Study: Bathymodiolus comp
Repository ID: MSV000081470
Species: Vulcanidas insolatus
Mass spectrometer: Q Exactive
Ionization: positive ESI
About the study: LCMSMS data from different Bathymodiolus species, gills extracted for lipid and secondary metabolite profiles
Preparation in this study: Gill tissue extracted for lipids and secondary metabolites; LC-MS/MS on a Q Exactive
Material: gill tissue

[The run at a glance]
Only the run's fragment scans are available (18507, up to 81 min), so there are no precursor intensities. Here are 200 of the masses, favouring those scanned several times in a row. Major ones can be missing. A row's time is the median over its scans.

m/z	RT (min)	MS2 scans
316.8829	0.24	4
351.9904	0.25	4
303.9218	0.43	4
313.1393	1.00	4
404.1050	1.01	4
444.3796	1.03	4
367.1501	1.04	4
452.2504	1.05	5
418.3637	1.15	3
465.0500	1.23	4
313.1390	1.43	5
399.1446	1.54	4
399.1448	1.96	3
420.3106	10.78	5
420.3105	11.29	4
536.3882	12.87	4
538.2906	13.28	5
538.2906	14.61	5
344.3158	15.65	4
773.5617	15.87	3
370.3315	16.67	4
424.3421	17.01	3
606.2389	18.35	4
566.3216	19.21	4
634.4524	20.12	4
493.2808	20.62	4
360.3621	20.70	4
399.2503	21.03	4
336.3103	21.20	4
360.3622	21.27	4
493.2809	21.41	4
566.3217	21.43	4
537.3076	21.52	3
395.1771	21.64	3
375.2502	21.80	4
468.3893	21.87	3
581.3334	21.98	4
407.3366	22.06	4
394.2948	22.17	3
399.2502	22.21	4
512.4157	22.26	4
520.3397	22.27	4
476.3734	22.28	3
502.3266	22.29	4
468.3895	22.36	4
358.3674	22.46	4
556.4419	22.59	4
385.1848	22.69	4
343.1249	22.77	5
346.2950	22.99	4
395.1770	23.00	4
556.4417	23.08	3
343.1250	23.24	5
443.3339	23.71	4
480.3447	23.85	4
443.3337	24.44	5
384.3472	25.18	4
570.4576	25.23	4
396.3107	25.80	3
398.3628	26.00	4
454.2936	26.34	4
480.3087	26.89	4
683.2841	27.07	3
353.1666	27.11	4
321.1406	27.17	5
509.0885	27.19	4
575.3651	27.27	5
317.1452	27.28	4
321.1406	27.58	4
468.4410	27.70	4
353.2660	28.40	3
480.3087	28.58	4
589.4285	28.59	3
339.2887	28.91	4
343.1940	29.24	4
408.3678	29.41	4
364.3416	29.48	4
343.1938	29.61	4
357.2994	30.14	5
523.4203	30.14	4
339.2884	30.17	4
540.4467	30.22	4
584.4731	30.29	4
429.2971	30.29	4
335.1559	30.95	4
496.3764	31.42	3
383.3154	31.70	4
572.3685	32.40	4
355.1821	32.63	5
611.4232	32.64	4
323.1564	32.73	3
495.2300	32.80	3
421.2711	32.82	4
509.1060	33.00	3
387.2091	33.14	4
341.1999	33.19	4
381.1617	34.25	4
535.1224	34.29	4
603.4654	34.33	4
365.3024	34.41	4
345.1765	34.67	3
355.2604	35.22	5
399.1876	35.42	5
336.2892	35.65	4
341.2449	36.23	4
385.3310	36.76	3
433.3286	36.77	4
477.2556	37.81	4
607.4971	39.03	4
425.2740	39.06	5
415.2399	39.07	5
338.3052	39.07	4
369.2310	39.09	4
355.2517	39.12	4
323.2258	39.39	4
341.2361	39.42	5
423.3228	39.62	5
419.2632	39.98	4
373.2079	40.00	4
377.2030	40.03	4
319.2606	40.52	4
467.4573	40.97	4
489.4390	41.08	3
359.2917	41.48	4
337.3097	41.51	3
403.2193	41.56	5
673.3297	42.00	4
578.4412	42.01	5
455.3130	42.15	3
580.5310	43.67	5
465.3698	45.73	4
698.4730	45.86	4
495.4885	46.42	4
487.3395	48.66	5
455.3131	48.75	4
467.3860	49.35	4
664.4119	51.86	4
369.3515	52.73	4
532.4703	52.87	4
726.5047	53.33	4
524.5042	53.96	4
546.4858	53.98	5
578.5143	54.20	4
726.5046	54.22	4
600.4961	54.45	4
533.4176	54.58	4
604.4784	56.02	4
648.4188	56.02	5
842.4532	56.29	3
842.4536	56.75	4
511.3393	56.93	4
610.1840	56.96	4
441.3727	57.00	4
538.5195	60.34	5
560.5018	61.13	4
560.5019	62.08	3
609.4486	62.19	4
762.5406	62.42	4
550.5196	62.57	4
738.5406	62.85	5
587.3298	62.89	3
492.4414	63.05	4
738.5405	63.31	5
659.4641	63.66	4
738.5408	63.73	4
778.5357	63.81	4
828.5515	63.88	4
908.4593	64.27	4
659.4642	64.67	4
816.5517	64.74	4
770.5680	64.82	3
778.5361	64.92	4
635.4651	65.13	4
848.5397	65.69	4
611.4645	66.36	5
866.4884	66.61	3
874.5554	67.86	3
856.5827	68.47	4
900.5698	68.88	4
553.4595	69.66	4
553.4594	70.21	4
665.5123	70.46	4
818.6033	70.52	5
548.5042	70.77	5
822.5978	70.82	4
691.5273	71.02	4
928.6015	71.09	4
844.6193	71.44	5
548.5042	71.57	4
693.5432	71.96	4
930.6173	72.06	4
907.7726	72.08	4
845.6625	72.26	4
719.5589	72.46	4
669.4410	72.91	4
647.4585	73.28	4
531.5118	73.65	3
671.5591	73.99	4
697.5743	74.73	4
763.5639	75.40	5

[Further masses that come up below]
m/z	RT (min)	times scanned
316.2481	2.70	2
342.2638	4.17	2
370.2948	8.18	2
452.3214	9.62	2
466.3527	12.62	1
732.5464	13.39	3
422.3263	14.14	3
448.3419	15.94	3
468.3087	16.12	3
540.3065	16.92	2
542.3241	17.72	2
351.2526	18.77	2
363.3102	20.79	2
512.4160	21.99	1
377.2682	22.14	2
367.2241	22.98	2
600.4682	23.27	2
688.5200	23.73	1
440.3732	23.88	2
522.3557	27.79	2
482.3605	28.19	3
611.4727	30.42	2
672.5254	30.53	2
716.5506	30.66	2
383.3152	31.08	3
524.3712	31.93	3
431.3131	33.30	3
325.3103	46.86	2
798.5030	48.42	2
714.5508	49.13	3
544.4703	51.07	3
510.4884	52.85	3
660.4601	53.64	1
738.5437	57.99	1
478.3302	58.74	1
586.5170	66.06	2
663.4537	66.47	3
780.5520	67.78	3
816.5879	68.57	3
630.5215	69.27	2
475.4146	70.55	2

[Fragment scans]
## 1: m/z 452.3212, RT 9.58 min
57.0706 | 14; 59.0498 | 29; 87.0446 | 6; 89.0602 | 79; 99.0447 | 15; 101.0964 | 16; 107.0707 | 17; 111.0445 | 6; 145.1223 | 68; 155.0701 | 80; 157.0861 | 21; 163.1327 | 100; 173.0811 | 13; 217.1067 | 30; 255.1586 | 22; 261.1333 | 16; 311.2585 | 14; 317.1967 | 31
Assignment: Tentatively Bis[2-(2-butoxyethoxy)ethyl] hexandioate, CCCCOCCOCCOC(=O)CCCCC(=O)OCCOCCOCCCC (C22H42O8, [M+NH4]+). Estimated probability 0.70.
Peaks:
57.0706 C4H9+
59.0498 C3H7O+
87.0446 C4H7O2+
89.0602 C4H9O2+
99.0447 C5H7O2+
101.0964 C6H13O+
107.0707 C4H11O3+
111.0445 C6H7O2+
145.1223 C8H17O2+
155.0701 C8H11O3+
157.0861 C8H13O3+
163.1327 C8H19O3+
173.0811 C8H13O4+
311.2585 C19H35O3+
Ranked candidates for C22H42O8 [M+NH4]+:
Bis[2-(2-butoxyethoxy)ethyl] hexandioate, CCCCOCCOCCOC(=O)CCCCC(=O)OCCOCCOCCCC 70%
bis[2-(2-butoxyethoxy)ethyl] 2-propylpropanedioate, CCCCOCCOCCOC(=O)C(CCC)C(=O)OCCOCCOCCCC 3%
not listed 27%

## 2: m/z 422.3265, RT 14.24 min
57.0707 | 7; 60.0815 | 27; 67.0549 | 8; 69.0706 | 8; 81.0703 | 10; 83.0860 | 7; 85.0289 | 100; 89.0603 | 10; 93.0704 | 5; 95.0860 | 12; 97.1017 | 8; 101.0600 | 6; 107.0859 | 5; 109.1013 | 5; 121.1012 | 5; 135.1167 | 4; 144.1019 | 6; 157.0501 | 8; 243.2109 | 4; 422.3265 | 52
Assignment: acylcarnitine; CAR 18:3; C25H43NO4; [M+H]+. Double-bond position and branching are not determined.
Peaks:
57.0707 C4H9+
60.0815 C3H10N+
67.0549 C5H7+
69.0706 C5H9+
81.0703 C6H9+
83.0860 C6H11+
85.0289 C4H5O2+
93.0704 C7H9+
95.0860 C7H11+
97.1017 C7H13+
101.0600 C5H9O2+
107.0859 C8H11+
109.1013 C8H13+
121.1012 C9H13+
135.1167 C10H15+
144.1019 C7H14NO2+
157.0501 C7H9O4+
243.2109 C18H27+ (C7H17NO4 lost)
422.3265 precursor

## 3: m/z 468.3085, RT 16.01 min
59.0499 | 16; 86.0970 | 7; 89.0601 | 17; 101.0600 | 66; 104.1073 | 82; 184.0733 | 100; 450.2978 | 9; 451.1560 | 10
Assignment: Level 3: LPC 14:0 | C22H46NO7P | [M+H]+.
Peaks:
59.0499 C3H7O+
86.0970 C5H12N+
89.0601 C4H9O2+
101.0600 C5H9O2+
104.1073 C5H14NO+
184.0733 C5H15NO4P+
450.2978 C22H45NO6P+ (H2O lost)

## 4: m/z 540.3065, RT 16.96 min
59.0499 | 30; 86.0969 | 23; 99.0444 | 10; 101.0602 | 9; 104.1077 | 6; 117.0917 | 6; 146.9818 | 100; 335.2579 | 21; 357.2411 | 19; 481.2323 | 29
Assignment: Tentatively the lipid LPC 18:3 (C26H48NO7P, [M+Na]+). Estimated probability 0.68.
Peaks:
59.0499 C3H7O+
86.0969 C5H12N+
99.0444 C5H7O2+
101.0602 C5H9O2+
104.1077 C5H14NO+
117.0917 C6H13O2+
146.9818 C2H5NaO4P+
335.2579 C19H36NaO3+

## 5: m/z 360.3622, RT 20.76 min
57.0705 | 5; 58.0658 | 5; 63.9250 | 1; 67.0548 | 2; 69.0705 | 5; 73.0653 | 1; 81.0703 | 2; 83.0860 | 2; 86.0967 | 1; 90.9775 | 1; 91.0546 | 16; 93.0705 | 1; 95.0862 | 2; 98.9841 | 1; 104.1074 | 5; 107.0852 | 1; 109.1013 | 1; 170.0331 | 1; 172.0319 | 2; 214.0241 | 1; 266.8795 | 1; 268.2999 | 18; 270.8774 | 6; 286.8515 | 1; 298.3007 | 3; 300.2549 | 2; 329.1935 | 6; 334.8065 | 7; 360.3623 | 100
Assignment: Likely Cetalkonium, CCCCCCCCCCCCCCCC[N+](C)(C)Cc1ccccc1 or a close isomer (C25H46N, [M]+). Estimated probability 0.80. Likely class: Benzene and substituted derivatives.
Peaks:
57.0705 C4H9+
58.0658 C3H8N+
67.0548 C5H7+
69.0705 C5H9+
81.0703 C6H9+
83.0860 C6H11+
86.0967 C5H12N+
91.0546 C7H7+
93.0705 C7H9+
95.0862 C7H11+
107.0852 C8H11+
109.1013 C8H13+
268.2999 C18H38N+ (C7H8 lost)
360.3623 precursor

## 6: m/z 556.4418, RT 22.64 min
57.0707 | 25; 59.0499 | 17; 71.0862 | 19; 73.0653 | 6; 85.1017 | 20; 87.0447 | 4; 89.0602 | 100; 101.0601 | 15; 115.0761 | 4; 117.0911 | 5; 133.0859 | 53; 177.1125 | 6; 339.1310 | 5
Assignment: Likely Octaethylene glycol monododecyl ether, CCCCCCCCCCCCOCCOCCOCCOCCOCCOCCOCCOCCO or a close isomer (C28H58O9, [M+NH4]+). Estimated probability 0.73.
Peaks:
57.0707 C4H9+
59.0499 C3H7O+
71.0862 C5H11+
73.0653 C4H9O+
85.1017 C6H13+
87.0447 C4H7O2+
89.0602 C4H9O2+
101.0601 C5H9O2+
115.0761 C6H11O2+
117.0911 C6H13O2+
133.0859 C6H13O3+
177.1125 C8H17O4+

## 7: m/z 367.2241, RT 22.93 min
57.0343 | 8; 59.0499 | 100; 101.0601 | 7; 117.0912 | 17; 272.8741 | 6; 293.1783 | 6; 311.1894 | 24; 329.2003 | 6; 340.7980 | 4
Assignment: Probably MG 16:1, C19H36O4, as [M+K]+. Another ion of the same compound would help confirm this. Estimated probability 0.82.
Peaks:
57.0343 C3H5O+
59.0499 C3H7O+
101.0601 C5H9O2+
117.0912 C6H13O2+

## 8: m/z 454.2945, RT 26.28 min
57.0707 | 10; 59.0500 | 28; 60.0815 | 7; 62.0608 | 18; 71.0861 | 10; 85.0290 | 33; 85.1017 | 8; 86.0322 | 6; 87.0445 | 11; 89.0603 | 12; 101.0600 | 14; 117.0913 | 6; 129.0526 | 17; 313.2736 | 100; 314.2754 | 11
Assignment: Level 3: LPE 16:0 | C21H44NO7P | [M+H]+. The spectrum gives chain length, not branching or attachment site.
Peaks:
57.0707 C4H9+
59.0500 C3H7O+
62.0608 C2H8NO+
71.0861 C5H11+
85.0290 C4H5O2+
85.1017 C6H13+
87.0445 C4H7O2+
89.0603 C4H9O2+
101.0600 C5H9O2+
117.0913 C6H13O2+

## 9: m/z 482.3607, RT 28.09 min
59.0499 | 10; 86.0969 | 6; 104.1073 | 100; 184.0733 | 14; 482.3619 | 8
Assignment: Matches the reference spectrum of LPC O-16:0: C24H52NO6P, ion [M+H]+.
Peaks:
86.0969 C5H12N+
104.1073 C5H14NO+
184.0733 C5H15NO4P+
482.3619 precursor

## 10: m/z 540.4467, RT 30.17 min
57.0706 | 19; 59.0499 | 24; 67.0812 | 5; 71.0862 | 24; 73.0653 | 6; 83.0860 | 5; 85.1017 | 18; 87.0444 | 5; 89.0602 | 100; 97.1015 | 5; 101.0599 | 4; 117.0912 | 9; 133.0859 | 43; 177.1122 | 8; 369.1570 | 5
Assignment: Tentatively CCCCCCCCCCCCCCOCCOCCOCCOCCOCCOCCOCCO or a related isomer (C28H58O8, [M+NH4]+). Estimated probability 0.52.
Peaks:
57.0706 C4H9+
59.0499 C3H7O+
71.0862 C5H11+
73.0653 C4H9O+
83.0860 C6H11+
85.1017 C6H13+
87.0444 C4H7O2+
97.1015 C7H13+
101.0599 C5H9O2+
117.0912 C6H13O2+
Ranked candidates for C28H58O8 [M+NH4]+:
CCCCCCCCCCCCCCOCCOCCOCCOCCOCCOCCOCCO 29%
CCCCCCCCCCCCOCC(C)OCC(C)OCCOCCOCCOCCOCCO 17%
CCCCCCCCCCCCCOCC(C)OCCOCCOCCOCCOCCOCCO 10%
not listed 44%

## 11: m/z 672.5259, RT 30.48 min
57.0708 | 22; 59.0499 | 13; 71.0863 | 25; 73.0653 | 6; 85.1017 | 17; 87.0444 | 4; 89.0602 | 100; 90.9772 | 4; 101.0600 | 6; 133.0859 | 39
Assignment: Tentatively CCCCCCCCCCCCCCOCCOCCOCCOCCOCCOCCOCCOCCOCCOCCO or a related isomer (C34H70O11, [M+NH4]+). Estimated probability 0.59.
Peaks:
57.0708 C4H9+
59.0499 C3H7O+
71.0863 C5H11+
73.0653 C4H9O+
85.1017 C6H13+
87.0444 C4H7O2+
89.0602 C4H9O2+
101.0600 C5H9O2+
133.0859 C6H13O3+

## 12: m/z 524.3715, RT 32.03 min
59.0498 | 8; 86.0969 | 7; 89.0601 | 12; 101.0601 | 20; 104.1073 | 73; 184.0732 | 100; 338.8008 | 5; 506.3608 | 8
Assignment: Lipid: LPC 18:0 (C26H54NO7P, [M+H]+).
Peaks:
59.0498 C3H7O+
86.0969 C5H12N+
101.0601 C5H9O2+
104.1073 C5H14NO+
184.0732 C5H15NO4P+
506.3608 C26H53NO6P+ (H2O lost)

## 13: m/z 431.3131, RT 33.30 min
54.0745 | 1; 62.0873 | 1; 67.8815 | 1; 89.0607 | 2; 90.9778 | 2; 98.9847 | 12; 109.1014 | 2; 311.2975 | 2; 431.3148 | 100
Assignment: Tentatively the lipid MG 22:3 (C25H44O4, [M+Na]+). Another ion of the same compound would help confirm this. Estimated probability 0.82.
Peaks:
109.1014 C8H13+
431.3148 precursor

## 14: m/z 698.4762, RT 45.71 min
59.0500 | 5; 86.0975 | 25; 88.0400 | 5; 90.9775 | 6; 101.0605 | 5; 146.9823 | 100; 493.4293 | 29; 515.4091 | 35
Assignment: Lipid PC 28:1 (C36H70NO8P, [M+Na]+); chains and positions are not fixed. Estimated probability 0.98.
Peaks:
59.0500 C3H7O+
86.0975 C5H12N+
88.0400 C3H6NO2+
101.0605 C5H9O2+
146.9823 C2H5NaO4P+
493.4293 C34H55NO+•
515.4091 C31H56NaO4+ (C5H14NO4P lost)

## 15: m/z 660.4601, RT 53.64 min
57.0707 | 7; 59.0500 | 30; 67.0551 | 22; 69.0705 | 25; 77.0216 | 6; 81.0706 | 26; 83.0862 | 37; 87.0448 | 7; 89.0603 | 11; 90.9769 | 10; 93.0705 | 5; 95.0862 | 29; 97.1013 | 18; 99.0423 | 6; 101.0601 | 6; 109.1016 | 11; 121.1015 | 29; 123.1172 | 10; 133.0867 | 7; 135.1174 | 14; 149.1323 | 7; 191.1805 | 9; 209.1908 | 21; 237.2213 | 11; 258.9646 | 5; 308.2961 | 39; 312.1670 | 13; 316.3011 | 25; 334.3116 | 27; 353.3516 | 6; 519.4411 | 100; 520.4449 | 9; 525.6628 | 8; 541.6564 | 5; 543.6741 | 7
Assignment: Lipid: PE 30:2 (C35H66NO8P, [M+H]+).
Peaks:
57.0707 C4H9+
59.0500 C3H7O+
67.0551 C5H7+
69.0705 C5H9+
81.0706 C6H9+
83.0862 C6H11+
87.0448 C4H7O2+
93.0705 C7H9+
95.0862 C7H11+
97.1013 C7H13+
101.0601 C5H9O2+
109.1016 C8H13+
121.1015 C9H13+
123.1172 C9H15+
135.1174 C10H15+
149.1323 C11H17+
191.1805 C14H23+
209.1908 C14H25O+
237.2213 C16H29O+
308.2961 C20H38NO+
316.3011 C22H38N+
334.3116 C22H40NO+
519.4411 C33H59O4+ (C2H8NO4P lost)

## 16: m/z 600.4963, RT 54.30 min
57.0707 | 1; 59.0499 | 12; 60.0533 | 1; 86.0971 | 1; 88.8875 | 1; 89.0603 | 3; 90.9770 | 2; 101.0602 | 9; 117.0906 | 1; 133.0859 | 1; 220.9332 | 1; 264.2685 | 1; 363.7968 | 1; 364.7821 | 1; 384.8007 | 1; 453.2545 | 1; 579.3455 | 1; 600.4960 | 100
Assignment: Probably Cer 36:3;O3, C36H67NO4, as [M+Na]+. Another ion of the same compound would help confirm this. Estimated probability 0.86.
Peaks:
57.0707 C4H9+
59.0499 C3H7O+
86.0971 C5H12N+
101.0602 C5H9O2+
117.0906 C6H13O2+
264.2685 C18H34N+
600.4960 precursor

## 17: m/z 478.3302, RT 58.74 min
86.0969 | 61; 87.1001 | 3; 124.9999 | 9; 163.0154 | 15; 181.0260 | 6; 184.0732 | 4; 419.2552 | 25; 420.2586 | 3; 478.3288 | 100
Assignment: Lipid LPC 16:0 (C24H50NO7P, [M+H-H2O]+); chains and positions are not fixed. Estimated probability 0.95.
Peaks:
86.0969 C5H12N+
124.9999 C2H6O4P+
163.0154 C5H8O4P+
181.0260 C5H10O5P+
184.0732 C5H15NO4P+
478.3288 precursor

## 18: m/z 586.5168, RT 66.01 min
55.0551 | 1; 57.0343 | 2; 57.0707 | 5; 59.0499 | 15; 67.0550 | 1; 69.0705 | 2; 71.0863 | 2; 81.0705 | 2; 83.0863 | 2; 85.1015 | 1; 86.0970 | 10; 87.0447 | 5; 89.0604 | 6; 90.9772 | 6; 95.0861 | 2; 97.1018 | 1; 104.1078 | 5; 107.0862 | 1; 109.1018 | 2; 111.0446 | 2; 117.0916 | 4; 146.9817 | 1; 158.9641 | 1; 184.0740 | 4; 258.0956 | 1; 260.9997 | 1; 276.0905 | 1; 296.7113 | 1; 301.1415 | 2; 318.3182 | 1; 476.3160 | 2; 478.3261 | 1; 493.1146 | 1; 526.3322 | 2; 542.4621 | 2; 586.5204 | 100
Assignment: Tentatively the lipid Cer 36:2;O2 (C36H69NO3, [M+Na]+). Another ion of the same compound would help confirm this. Estimated probability 0.66.
Peaks:
55.0551 C4H7+
57.0343 C3H5O+
57.0707 C4H9+
59.0499 C3H7O+
67.0550 C5H7+
69.0705 C5H9+
71.0863 C5H11+
81.0705 C6H9+
83.0863 C6H11+
85.1015 C6H13+
86.0970 C5H12N+
87.0447 C4H7O2+
95.0861 C7H11+
97.1018 C7H13+
104.1078 C5H14NO+
107.0862 C8H11+
109.1018 C8H13+
111.0446 C6H7O2+
117.0916 C6H13O2+
586.5204 precursor

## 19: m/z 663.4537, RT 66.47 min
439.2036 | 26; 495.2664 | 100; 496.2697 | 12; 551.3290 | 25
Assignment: Likely Tris(2,4-di-tert-butylphenyl)phosphate, CC(C)(C)c1ccc(OP(=O)(Oc2ccc(C(C)(C)C)cc2C(C)(C)C)Oc2ccc(C(C)(C)C)cc2C(C)(C)C)c(C(C)(C)C)c1 (C42H63O4P, [M+H]+). Estimated probability 0.83.
Peaks:
439.2036 C26H32O4P+
495.2664 C30H40O4P+ (C12H24 lost)
551.3290 C34H48O4P+ (C8H16 lost)
Ranked candidates for C42H63O4P [M+H]+:
Tris(2,4-di-tert-butylphenyl)phosphate, CC(C)(C)c1ccc(OP(=O)(Oc2ccc(C(C)(C)C)cc2C(C)(C)C)Oc2ccc(C(C)(C)C)cc2C(C)(C)C)c(C(C)(C)C)c1 83%
not listed 17%

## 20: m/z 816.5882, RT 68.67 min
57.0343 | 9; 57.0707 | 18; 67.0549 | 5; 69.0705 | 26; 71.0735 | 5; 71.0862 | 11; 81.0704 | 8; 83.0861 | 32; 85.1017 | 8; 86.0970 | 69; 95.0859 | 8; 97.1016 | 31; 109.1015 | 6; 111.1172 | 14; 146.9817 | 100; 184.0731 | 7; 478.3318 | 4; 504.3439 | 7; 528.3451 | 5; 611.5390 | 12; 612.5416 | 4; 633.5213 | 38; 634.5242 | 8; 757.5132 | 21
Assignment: Probably PC O-38:5, C46H84NO7P, as [M+Na]+. Another ion of the same compound would help confirm this. Estimated probability 0.83.
Peaks:
57.0343 C3H5O+
57.0707 C4H9+
67.0549 C5H7+
69.0705 C5H9+
71.0862 C5H11+
81.0704 C6H9+
83.0861 C6H11+
85.1017 C6H13+
86.0970 C5H12N+
95.0859 C7H11+
97.1016 C7H13+
109.1015 C8H13+
111.1172 C8H15+
146.9817 C2H5NaO4P+
504.3439 C24H52NNaO6P+
611.5390 C39H72NaO3+

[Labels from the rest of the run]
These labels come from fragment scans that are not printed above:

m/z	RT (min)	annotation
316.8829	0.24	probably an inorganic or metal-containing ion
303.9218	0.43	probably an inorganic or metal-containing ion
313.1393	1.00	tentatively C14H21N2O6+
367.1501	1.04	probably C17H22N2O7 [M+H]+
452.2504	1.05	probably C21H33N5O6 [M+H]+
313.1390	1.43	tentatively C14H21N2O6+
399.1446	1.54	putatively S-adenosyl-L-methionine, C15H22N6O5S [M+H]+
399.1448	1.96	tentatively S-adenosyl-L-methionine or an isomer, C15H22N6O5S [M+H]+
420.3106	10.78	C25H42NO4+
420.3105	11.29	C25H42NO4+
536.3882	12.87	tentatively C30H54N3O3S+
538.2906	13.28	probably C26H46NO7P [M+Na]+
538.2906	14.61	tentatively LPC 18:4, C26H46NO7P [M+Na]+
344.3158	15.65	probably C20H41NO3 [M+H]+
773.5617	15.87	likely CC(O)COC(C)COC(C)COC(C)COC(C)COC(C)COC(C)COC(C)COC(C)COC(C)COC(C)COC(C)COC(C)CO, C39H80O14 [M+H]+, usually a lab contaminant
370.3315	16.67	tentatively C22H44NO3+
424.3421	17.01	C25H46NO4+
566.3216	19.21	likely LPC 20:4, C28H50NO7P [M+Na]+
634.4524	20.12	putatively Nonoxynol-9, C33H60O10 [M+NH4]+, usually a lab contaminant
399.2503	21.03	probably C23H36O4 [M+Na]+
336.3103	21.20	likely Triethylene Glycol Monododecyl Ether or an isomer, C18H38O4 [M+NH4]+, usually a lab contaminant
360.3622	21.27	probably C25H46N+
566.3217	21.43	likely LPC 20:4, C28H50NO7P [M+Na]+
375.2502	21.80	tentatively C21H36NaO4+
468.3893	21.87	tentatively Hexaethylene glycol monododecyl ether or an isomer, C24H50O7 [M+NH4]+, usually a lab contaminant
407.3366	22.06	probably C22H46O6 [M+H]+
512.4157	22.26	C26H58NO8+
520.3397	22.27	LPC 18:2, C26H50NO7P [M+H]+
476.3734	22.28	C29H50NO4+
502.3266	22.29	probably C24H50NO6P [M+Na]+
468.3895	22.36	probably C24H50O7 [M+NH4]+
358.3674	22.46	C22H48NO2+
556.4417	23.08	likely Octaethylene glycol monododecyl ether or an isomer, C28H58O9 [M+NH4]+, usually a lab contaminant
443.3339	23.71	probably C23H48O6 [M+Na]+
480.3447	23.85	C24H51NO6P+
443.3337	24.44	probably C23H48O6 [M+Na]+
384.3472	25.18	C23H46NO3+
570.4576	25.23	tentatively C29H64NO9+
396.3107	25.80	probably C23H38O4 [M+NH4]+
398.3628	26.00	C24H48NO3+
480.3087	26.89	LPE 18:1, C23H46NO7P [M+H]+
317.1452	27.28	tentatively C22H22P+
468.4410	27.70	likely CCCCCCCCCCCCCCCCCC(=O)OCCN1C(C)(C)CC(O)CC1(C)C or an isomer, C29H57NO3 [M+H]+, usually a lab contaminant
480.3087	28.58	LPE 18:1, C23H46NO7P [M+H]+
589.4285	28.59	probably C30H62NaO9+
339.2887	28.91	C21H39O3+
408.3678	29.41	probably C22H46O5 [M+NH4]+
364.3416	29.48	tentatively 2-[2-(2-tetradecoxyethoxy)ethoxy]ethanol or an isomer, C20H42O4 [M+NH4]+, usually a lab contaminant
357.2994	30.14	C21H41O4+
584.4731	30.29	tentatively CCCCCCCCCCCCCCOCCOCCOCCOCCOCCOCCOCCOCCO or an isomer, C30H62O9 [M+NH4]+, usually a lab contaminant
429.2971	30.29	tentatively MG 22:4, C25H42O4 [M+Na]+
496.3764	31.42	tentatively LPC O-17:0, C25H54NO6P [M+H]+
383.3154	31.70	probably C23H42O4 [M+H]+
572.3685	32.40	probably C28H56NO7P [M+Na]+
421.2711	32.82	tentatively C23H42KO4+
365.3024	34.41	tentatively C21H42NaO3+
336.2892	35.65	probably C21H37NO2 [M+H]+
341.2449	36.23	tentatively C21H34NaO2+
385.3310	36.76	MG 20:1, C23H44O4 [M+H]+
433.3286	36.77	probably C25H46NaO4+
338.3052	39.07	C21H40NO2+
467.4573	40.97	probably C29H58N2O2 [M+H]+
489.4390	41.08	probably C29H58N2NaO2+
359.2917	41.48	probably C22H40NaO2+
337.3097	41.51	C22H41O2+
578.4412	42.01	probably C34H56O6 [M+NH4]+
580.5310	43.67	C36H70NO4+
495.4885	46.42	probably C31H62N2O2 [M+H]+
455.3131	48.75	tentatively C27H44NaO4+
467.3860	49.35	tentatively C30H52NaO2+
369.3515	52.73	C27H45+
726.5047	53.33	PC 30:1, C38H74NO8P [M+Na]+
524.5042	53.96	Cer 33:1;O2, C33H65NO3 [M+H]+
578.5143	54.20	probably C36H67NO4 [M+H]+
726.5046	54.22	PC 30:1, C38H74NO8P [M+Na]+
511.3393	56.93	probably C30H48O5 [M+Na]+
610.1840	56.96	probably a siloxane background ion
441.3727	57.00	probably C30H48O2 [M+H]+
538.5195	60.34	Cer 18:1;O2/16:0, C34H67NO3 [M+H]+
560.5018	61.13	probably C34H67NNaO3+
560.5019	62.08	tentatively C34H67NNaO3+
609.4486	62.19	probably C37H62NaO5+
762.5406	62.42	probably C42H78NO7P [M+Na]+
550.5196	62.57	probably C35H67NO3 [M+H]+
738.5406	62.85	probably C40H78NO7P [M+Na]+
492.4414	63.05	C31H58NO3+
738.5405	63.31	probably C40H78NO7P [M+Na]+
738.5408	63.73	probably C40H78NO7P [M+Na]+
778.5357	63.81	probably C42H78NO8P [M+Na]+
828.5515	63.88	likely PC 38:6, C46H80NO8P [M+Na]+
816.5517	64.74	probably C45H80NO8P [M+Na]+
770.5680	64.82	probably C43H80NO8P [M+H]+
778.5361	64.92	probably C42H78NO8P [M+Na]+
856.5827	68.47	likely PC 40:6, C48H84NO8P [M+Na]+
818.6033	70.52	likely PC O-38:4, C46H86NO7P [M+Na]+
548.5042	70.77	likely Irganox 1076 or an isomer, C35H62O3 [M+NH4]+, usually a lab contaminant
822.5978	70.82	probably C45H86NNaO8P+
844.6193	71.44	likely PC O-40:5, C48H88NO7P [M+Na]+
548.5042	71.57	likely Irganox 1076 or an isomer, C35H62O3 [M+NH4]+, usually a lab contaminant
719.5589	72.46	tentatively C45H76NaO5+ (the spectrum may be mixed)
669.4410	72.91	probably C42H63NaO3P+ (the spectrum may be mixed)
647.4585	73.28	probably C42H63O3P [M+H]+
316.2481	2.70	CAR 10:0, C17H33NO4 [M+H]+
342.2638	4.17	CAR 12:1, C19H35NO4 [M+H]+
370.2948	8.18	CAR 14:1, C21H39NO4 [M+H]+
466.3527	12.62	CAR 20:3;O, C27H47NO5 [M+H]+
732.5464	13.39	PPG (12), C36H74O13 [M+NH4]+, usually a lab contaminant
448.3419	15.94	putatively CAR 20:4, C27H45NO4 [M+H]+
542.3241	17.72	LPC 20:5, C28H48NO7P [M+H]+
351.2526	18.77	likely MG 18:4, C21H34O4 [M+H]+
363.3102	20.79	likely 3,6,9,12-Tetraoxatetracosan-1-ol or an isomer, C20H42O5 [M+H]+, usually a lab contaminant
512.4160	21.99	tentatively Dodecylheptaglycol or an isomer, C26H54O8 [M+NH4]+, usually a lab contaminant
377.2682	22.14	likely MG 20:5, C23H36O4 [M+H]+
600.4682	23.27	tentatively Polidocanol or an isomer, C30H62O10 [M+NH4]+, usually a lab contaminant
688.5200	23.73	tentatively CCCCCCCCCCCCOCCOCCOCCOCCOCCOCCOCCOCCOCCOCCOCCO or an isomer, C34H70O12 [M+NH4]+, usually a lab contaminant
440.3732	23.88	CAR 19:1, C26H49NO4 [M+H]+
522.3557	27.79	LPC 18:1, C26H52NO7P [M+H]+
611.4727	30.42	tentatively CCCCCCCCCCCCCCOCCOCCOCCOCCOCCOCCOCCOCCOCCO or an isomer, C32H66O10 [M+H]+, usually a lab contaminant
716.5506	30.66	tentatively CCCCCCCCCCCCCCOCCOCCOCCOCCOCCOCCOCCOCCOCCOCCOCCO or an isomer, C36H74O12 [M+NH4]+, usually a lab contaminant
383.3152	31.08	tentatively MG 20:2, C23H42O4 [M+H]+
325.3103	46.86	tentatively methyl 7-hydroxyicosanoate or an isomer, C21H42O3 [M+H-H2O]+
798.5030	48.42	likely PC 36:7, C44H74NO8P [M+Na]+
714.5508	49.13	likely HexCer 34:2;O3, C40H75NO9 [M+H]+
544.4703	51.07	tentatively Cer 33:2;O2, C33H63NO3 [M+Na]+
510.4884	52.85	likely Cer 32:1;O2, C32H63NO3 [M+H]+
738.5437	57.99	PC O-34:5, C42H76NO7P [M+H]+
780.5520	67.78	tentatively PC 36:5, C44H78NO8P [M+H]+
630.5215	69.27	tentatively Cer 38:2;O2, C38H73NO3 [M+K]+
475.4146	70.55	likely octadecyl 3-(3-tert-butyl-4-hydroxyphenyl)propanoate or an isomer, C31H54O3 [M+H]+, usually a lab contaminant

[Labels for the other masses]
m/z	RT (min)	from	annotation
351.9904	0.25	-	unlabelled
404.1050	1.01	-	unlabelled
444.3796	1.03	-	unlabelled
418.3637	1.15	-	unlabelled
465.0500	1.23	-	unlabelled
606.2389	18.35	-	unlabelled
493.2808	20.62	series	likely an ethoxylated polymer, one of a series 44.026 Da apart in neutral mass
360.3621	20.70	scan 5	likely Cetalkonium or an isomer, C25H46N [M]+, usually a lab contaminant
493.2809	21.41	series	likely an ethoxylated polymer, one of a series 44.026 Da apart in neutral mass
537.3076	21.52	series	likely an ethoxylated polymer, one of a series 44.026 Da apart in neutral mass
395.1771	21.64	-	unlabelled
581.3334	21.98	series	likely an ethoxylated polymer, one of a series 44.026 Da apart in neutral mass
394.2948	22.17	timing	probably [M+NH4]+ of the molecule that gives 377.2682 (likely MG 20:5)
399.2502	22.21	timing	probably [M+Na]+ of the molecule that gives 377.2682 (likely MG 20:5)
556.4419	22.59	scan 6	likely Octaethylene glycol monododecyl ether or an isomer, C28H58O9 [M+NH4]+, usually a lab contaminant
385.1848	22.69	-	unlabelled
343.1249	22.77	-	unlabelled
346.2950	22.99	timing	probably [M+NH4]+ of the molecule that gives 367.2241 (likely MG 16:1)
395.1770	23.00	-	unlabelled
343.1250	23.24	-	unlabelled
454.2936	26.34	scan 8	LPE 16:0, C21H44NO7P [M+H]+
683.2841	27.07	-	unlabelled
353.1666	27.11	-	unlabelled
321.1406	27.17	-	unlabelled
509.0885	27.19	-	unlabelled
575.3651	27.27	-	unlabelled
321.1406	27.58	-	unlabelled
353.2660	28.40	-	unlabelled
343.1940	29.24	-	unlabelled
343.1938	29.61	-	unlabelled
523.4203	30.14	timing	probably [M+H]+ of the molecule that gives 540.4467 (tentatively CCCCCCCCCCCCCCOCCOCCOCCOCCOCCOCCOCCO or an isomer), usually a lab contaminant
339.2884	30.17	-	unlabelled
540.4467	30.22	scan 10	tentatively CCCCCCCCCCCCCCOCCOCCOCCOCCOCCOCCOCCO or an isomer, C28H58O8 [M+NH4]+, usually a lab contaminant
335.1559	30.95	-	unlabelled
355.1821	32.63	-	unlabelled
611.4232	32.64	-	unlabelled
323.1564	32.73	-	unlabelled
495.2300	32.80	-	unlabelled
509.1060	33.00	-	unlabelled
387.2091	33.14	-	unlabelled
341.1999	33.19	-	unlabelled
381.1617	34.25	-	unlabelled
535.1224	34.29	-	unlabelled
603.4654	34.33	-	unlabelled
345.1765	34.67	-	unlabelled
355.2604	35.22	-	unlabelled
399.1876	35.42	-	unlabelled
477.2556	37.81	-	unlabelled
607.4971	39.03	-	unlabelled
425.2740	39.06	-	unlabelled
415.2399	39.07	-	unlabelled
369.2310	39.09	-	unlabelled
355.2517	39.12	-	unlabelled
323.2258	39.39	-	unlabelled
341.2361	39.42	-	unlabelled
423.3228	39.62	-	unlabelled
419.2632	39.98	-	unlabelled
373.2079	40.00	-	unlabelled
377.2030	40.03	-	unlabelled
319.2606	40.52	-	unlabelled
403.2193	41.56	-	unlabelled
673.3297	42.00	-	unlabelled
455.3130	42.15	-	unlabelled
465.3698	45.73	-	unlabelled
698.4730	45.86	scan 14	PC 28:1, C36H70NO8P [M+Na]+
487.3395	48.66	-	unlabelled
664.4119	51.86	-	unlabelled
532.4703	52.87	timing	probably [M+Na]+ of the molecule that gives 510.4884 (likely Cer 32:1;O2)
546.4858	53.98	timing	probably [M+Na]+ of the molecule that gives 524.5042 (Cer 33:1;O2)
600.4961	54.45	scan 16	likely Cer 36:3;O3, C36H67NO4 [M+Na]+
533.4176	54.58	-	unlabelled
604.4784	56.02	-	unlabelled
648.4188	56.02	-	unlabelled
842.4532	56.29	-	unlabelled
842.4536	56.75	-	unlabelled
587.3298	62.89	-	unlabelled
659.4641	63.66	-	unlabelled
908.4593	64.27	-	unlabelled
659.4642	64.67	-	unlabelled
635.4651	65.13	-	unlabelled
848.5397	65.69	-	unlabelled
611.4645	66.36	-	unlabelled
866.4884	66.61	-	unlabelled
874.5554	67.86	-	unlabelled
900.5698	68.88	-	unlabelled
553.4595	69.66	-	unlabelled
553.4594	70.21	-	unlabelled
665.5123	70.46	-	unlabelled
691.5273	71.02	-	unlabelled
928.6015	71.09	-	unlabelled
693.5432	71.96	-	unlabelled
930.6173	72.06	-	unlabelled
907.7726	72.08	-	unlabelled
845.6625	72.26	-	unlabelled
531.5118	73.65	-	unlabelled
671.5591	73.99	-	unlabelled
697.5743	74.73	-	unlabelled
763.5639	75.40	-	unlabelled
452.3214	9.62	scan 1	tentatively Bis[2-(2-butoxyethoxy)ethyl] hexandioate, C22H42O8 [M+NH4]+, usually a lab contaminant
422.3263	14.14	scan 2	CAR 18:3, C25H43NO4 [M+H]+
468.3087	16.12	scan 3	LPC 14:0, C22H46NO7P [M+H]+
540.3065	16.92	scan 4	tentatively LPC 18:3, C26H48NO7P [M+Na]+
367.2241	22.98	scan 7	likely MG 16:1, C19H36O4 [M+K]+
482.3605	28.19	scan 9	putatively LPC O-16:0, C24H52NO6P [M+H]+
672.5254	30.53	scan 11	tentatively CCCCCCCCCCCCCCOCCOCCOCCOCCOCCOCCOCCOCCOCCOCCO or an isomer, C34H70O11 [M+NH4]+, usually a lab contaminant
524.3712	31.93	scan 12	LPC 18:0, C26H54NO7P [M+H]+
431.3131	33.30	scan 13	tentatively MG 22:3, C25H44O4 [M+Na]+
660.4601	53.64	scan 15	PE 30:2, C35H66NO8P [M+H]+
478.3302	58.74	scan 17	LPC 16:0, C24H50NO7P [M+H-H2O]+
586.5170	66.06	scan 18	tentatively Cer 36:2;O2, C36H69NO3 [M+Na]+
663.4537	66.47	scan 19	likely Tris(2,4-di-tert-butylphenyl)phosphate, C42H63O4P [M+H]+, usually a lab contaminant
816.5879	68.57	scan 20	likely PC O-38:5, C46H84NO7P [M+Na]+

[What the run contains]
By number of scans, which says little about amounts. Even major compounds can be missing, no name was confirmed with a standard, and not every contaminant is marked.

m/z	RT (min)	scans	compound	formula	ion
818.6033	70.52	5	likely PC O-38:4	C46H86NO7P	[M+Na]+
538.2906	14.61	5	tentatively LPC 18:4	C26H46NO7P	[M+Na]+
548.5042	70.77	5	likely Irganox 1076 or an isomer, usually a lab contaminant	C35H62O3	[M+NH4]+
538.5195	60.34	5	Cer 18:1;O2/16:0	C34H67NO3	[M+H]+
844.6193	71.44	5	likely PC O-40:5	C48H88NO7P	[M+Na]+
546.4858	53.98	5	Cer 33:1;O2	C33H65NO3	probably [M+Na]+
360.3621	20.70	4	likely Cetalkonium or an isomer, usually a lab contaminant	C25H46N	[M]+
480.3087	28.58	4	LPE 18:1	C23H46NO7P	[M+H]+
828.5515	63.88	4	likely PC 38:6	C46H80NO8P	[M+Na]+
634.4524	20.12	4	putatively Nonoxynol-9, usually a lab contaminant	C33H60O10	[M+NH4]+
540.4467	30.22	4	tentatively CCCCCCCCCCCCCCOCCOCCOCCOCCOCCOCCOCCO or an isomer, usually a lab contaminant	C28H58O8	[M+NH4]+
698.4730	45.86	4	PC 28:1	C36H70NO8P	[M+Na]+
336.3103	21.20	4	likely Triethylene Glycol Monododecyl Ether or an isomer, usually a lab contaminant	C18H38O4	[M+NH4]+
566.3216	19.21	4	likely LPC 20:4	C28H50NO7P	[M+Na]+
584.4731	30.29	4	tentatively CCCCCCCCCCCCCCOCCOCCOCCOCCOCCOCCOCCOCCO or an isomer, usually a lab contaminant	C30H62O9	[M+NH4]+
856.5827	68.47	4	likely PC 40:6	C48H84NO8P	[M+Na]+
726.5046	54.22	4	PC 30:1	C38H74NO8P	[M+Na]+
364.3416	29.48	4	tentatively 2-[2-(2-tetradecoxyethoxy)ethoxy]ethanol or an isomer, usually a lab contaminant	C20H42O4	[M+NH4]+
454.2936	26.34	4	LPE 16:0	C21H44NO7P	[M+H]+
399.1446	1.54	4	putatively S-adenosyl-L-methionine	C15H22N6O5S	[M+H]+
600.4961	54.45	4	likely Cer 36:3;O3	C36H67NO4	[M+Na]+
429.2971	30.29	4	tentatively MG 22:4	C25H42O4	[M+Na]+
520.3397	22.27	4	LPC 18:2	C26H50NO7P	[M+H]+
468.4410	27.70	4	likely CCCCCCCCCCCCCCCCCC(=O)OCCN1C(C)(C)CC(O)CC1(C)C or an isomer, usually a lab contaminant	C29H57NO3	[M+H]+
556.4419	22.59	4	likely Octaethylene glycol monododecyl ether or an isomer, usually a lab contaminant	C28H58O9	[M+NH4]+
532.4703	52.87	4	likely Cer 32:1;O2	C32H63NO3	probably [M+Na]+
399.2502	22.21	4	likely MG 20:5	C23H36O4	probably [M+Na]+
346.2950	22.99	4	likely MG 16:1	C19H36O4	probably [M+NH4]+
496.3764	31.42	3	tentatively LPC O-17:0	C25H54NO6P	[M+H]+
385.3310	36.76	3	MG 20:1	C23H44O4	[M+H]+
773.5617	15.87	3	likely CC(O)COC(C)COC(C)COC(C)COC(C)COC(C)COC(C)COC(C)COC(C)COC(C)COC(C)COC(C)COC(C)CO, usually a lab contaminant	C39H80O14	[M+H]+
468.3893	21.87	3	tentatively Hexaethylene glycol monododecyl ether or an isomer, usually a lab contaminant	C24H50O7	[M+NH4]+
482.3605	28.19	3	putatively LPC O-16:0	C24H52NO6P	[M+H]+
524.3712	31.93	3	LPC 18:0	C26H54NO7P	[M+H]+
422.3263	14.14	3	CAR 18:3	C25H43NO4	[M+H]+
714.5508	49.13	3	likely HexCer 34:2;O3	C40H75NO9	[M+H]+
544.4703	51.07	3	tentatively Cer 33:2;O2	C33H63NO3	[M+Na]+
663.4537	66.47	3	likely Tris(2,4-di-tert-butylphenyl)phosphate, usually a lab contaminant	C42H63O4P	[M+H]+
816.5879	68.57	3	likely PC O-38:5	C46H84NO7P	[M+Na]+
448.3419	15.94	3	putatively CAR 20:4	C27H45NO4	[M+H]+
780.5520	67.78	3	tentatively PC 36:5	C44H78NO8P	[M+H]+
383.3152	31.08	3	tentatively MG 20:2	C23H42O4	[M+H]+
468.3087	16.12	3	LPC 14:0	C22H46NO7P	[M+H]+
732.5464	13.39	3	PPG (12), usually a lab contaminant	C36H74O13	[M+NH4]+
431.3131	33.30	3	tentatively MG 22:3	C25H44O4	[M+Na]+
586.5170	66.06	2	tentatively Cer 36:2;O2	C36H69NO3	[M+Na]+
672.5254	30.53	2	tentatively CCCCCCCCCCCCCCOCCOCCOCCOCCOCCOCCOCCOCCOCCOCCO or an isomer, usually a lab contaminant	C34H70O11	[M+NH4]+
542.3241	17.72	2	LPC 20:5	C28H48NO7P	[M+H]+
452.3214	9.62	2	tentatively Bis[2-(2-butoxyethoxy)ethyl] hexandioate, usually a lab contaminant	C22H42O8	[M+NH4]+
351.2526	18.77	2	likely MG 18:4	C21H34O4	[M+H]+
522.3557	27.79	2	LPC 18:1	C26H52NO7P	[M+H]+
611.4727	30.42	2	tentatively CCCCCCCCCCCCCCOCCOCCOCCOCCOCCOCCOCCOCCOCCO or an isomer, usually a lab contaminant	C32H66O10	[M+H]+
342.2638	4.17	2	CAR 12:1	C19H35NO4	[M+H]+
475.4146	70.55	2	likely octadecyl 3-(3-tert-butyl-4-hydroxyphenyl)propanoate or an isomer, usually a lab contaminant	C31H54O3	[M+H]+
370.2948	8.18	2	CAR 14:1	C21H39NO4	[M+H]+
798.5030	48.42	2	likely PC 36:7	C44H74NO8P	[M+Na]+
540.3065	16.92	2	tentatively LPC 18:3	C26H48NO7P	[M+Na]+
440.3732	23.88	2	CAR 19:1	C26H49NO4	[M+H]+
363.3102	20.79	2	likely 3,6,9,12-Tetraoxatetracosan-1-ol or an isomer, usually a lab contaminant	C20H42O5	[M+H]+
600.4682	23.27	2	tentatively Polidocanol or an isomer, usually a lab contaminant	C30H62O10	[M+NH4]+
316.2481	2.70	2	CAR 10:0	C17H33NO4	[M+H]+
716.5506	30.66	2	tentatively CCCCCCCCCCCCCCOCCOCCOCCOCCOCCOCCOCCOCCOCCOCCOCCO or an isomer, usually a lab contaminant	C36H74O12	[M+NH4]+
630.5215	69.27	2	tentatively Cer 38:2;O2	C38H73NO3	[M+K]+
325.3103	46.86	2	tentatively methyl 7-hydroxyicosanoate or an isomer	C21H42O3	[M+H-H2O]+
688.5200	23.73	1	tentatively CCCCCCCCCCCCOCCOCCOCCOCCOCCOCCOCCOCCOCCOCCOCCO or an isomer, usually a lab contaminant	C34H70O12	[M+NH4]+
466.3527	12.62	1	CAR 20:3;O	C27H47NO5	[M+H]+
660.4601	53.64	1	PE 30:2	C35H66NO8P	[M+H]+
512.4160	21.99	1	tentatively Dodecylheptaglycol or an isomer, usually a lab contaminant	C26H54O8	[M+NH4]+
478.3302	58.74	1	LPC 16:0	C24H50NO7P	[M+H-H2O]+
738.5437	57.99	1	PC O-34:5	C42H76NO7P	[M+H]+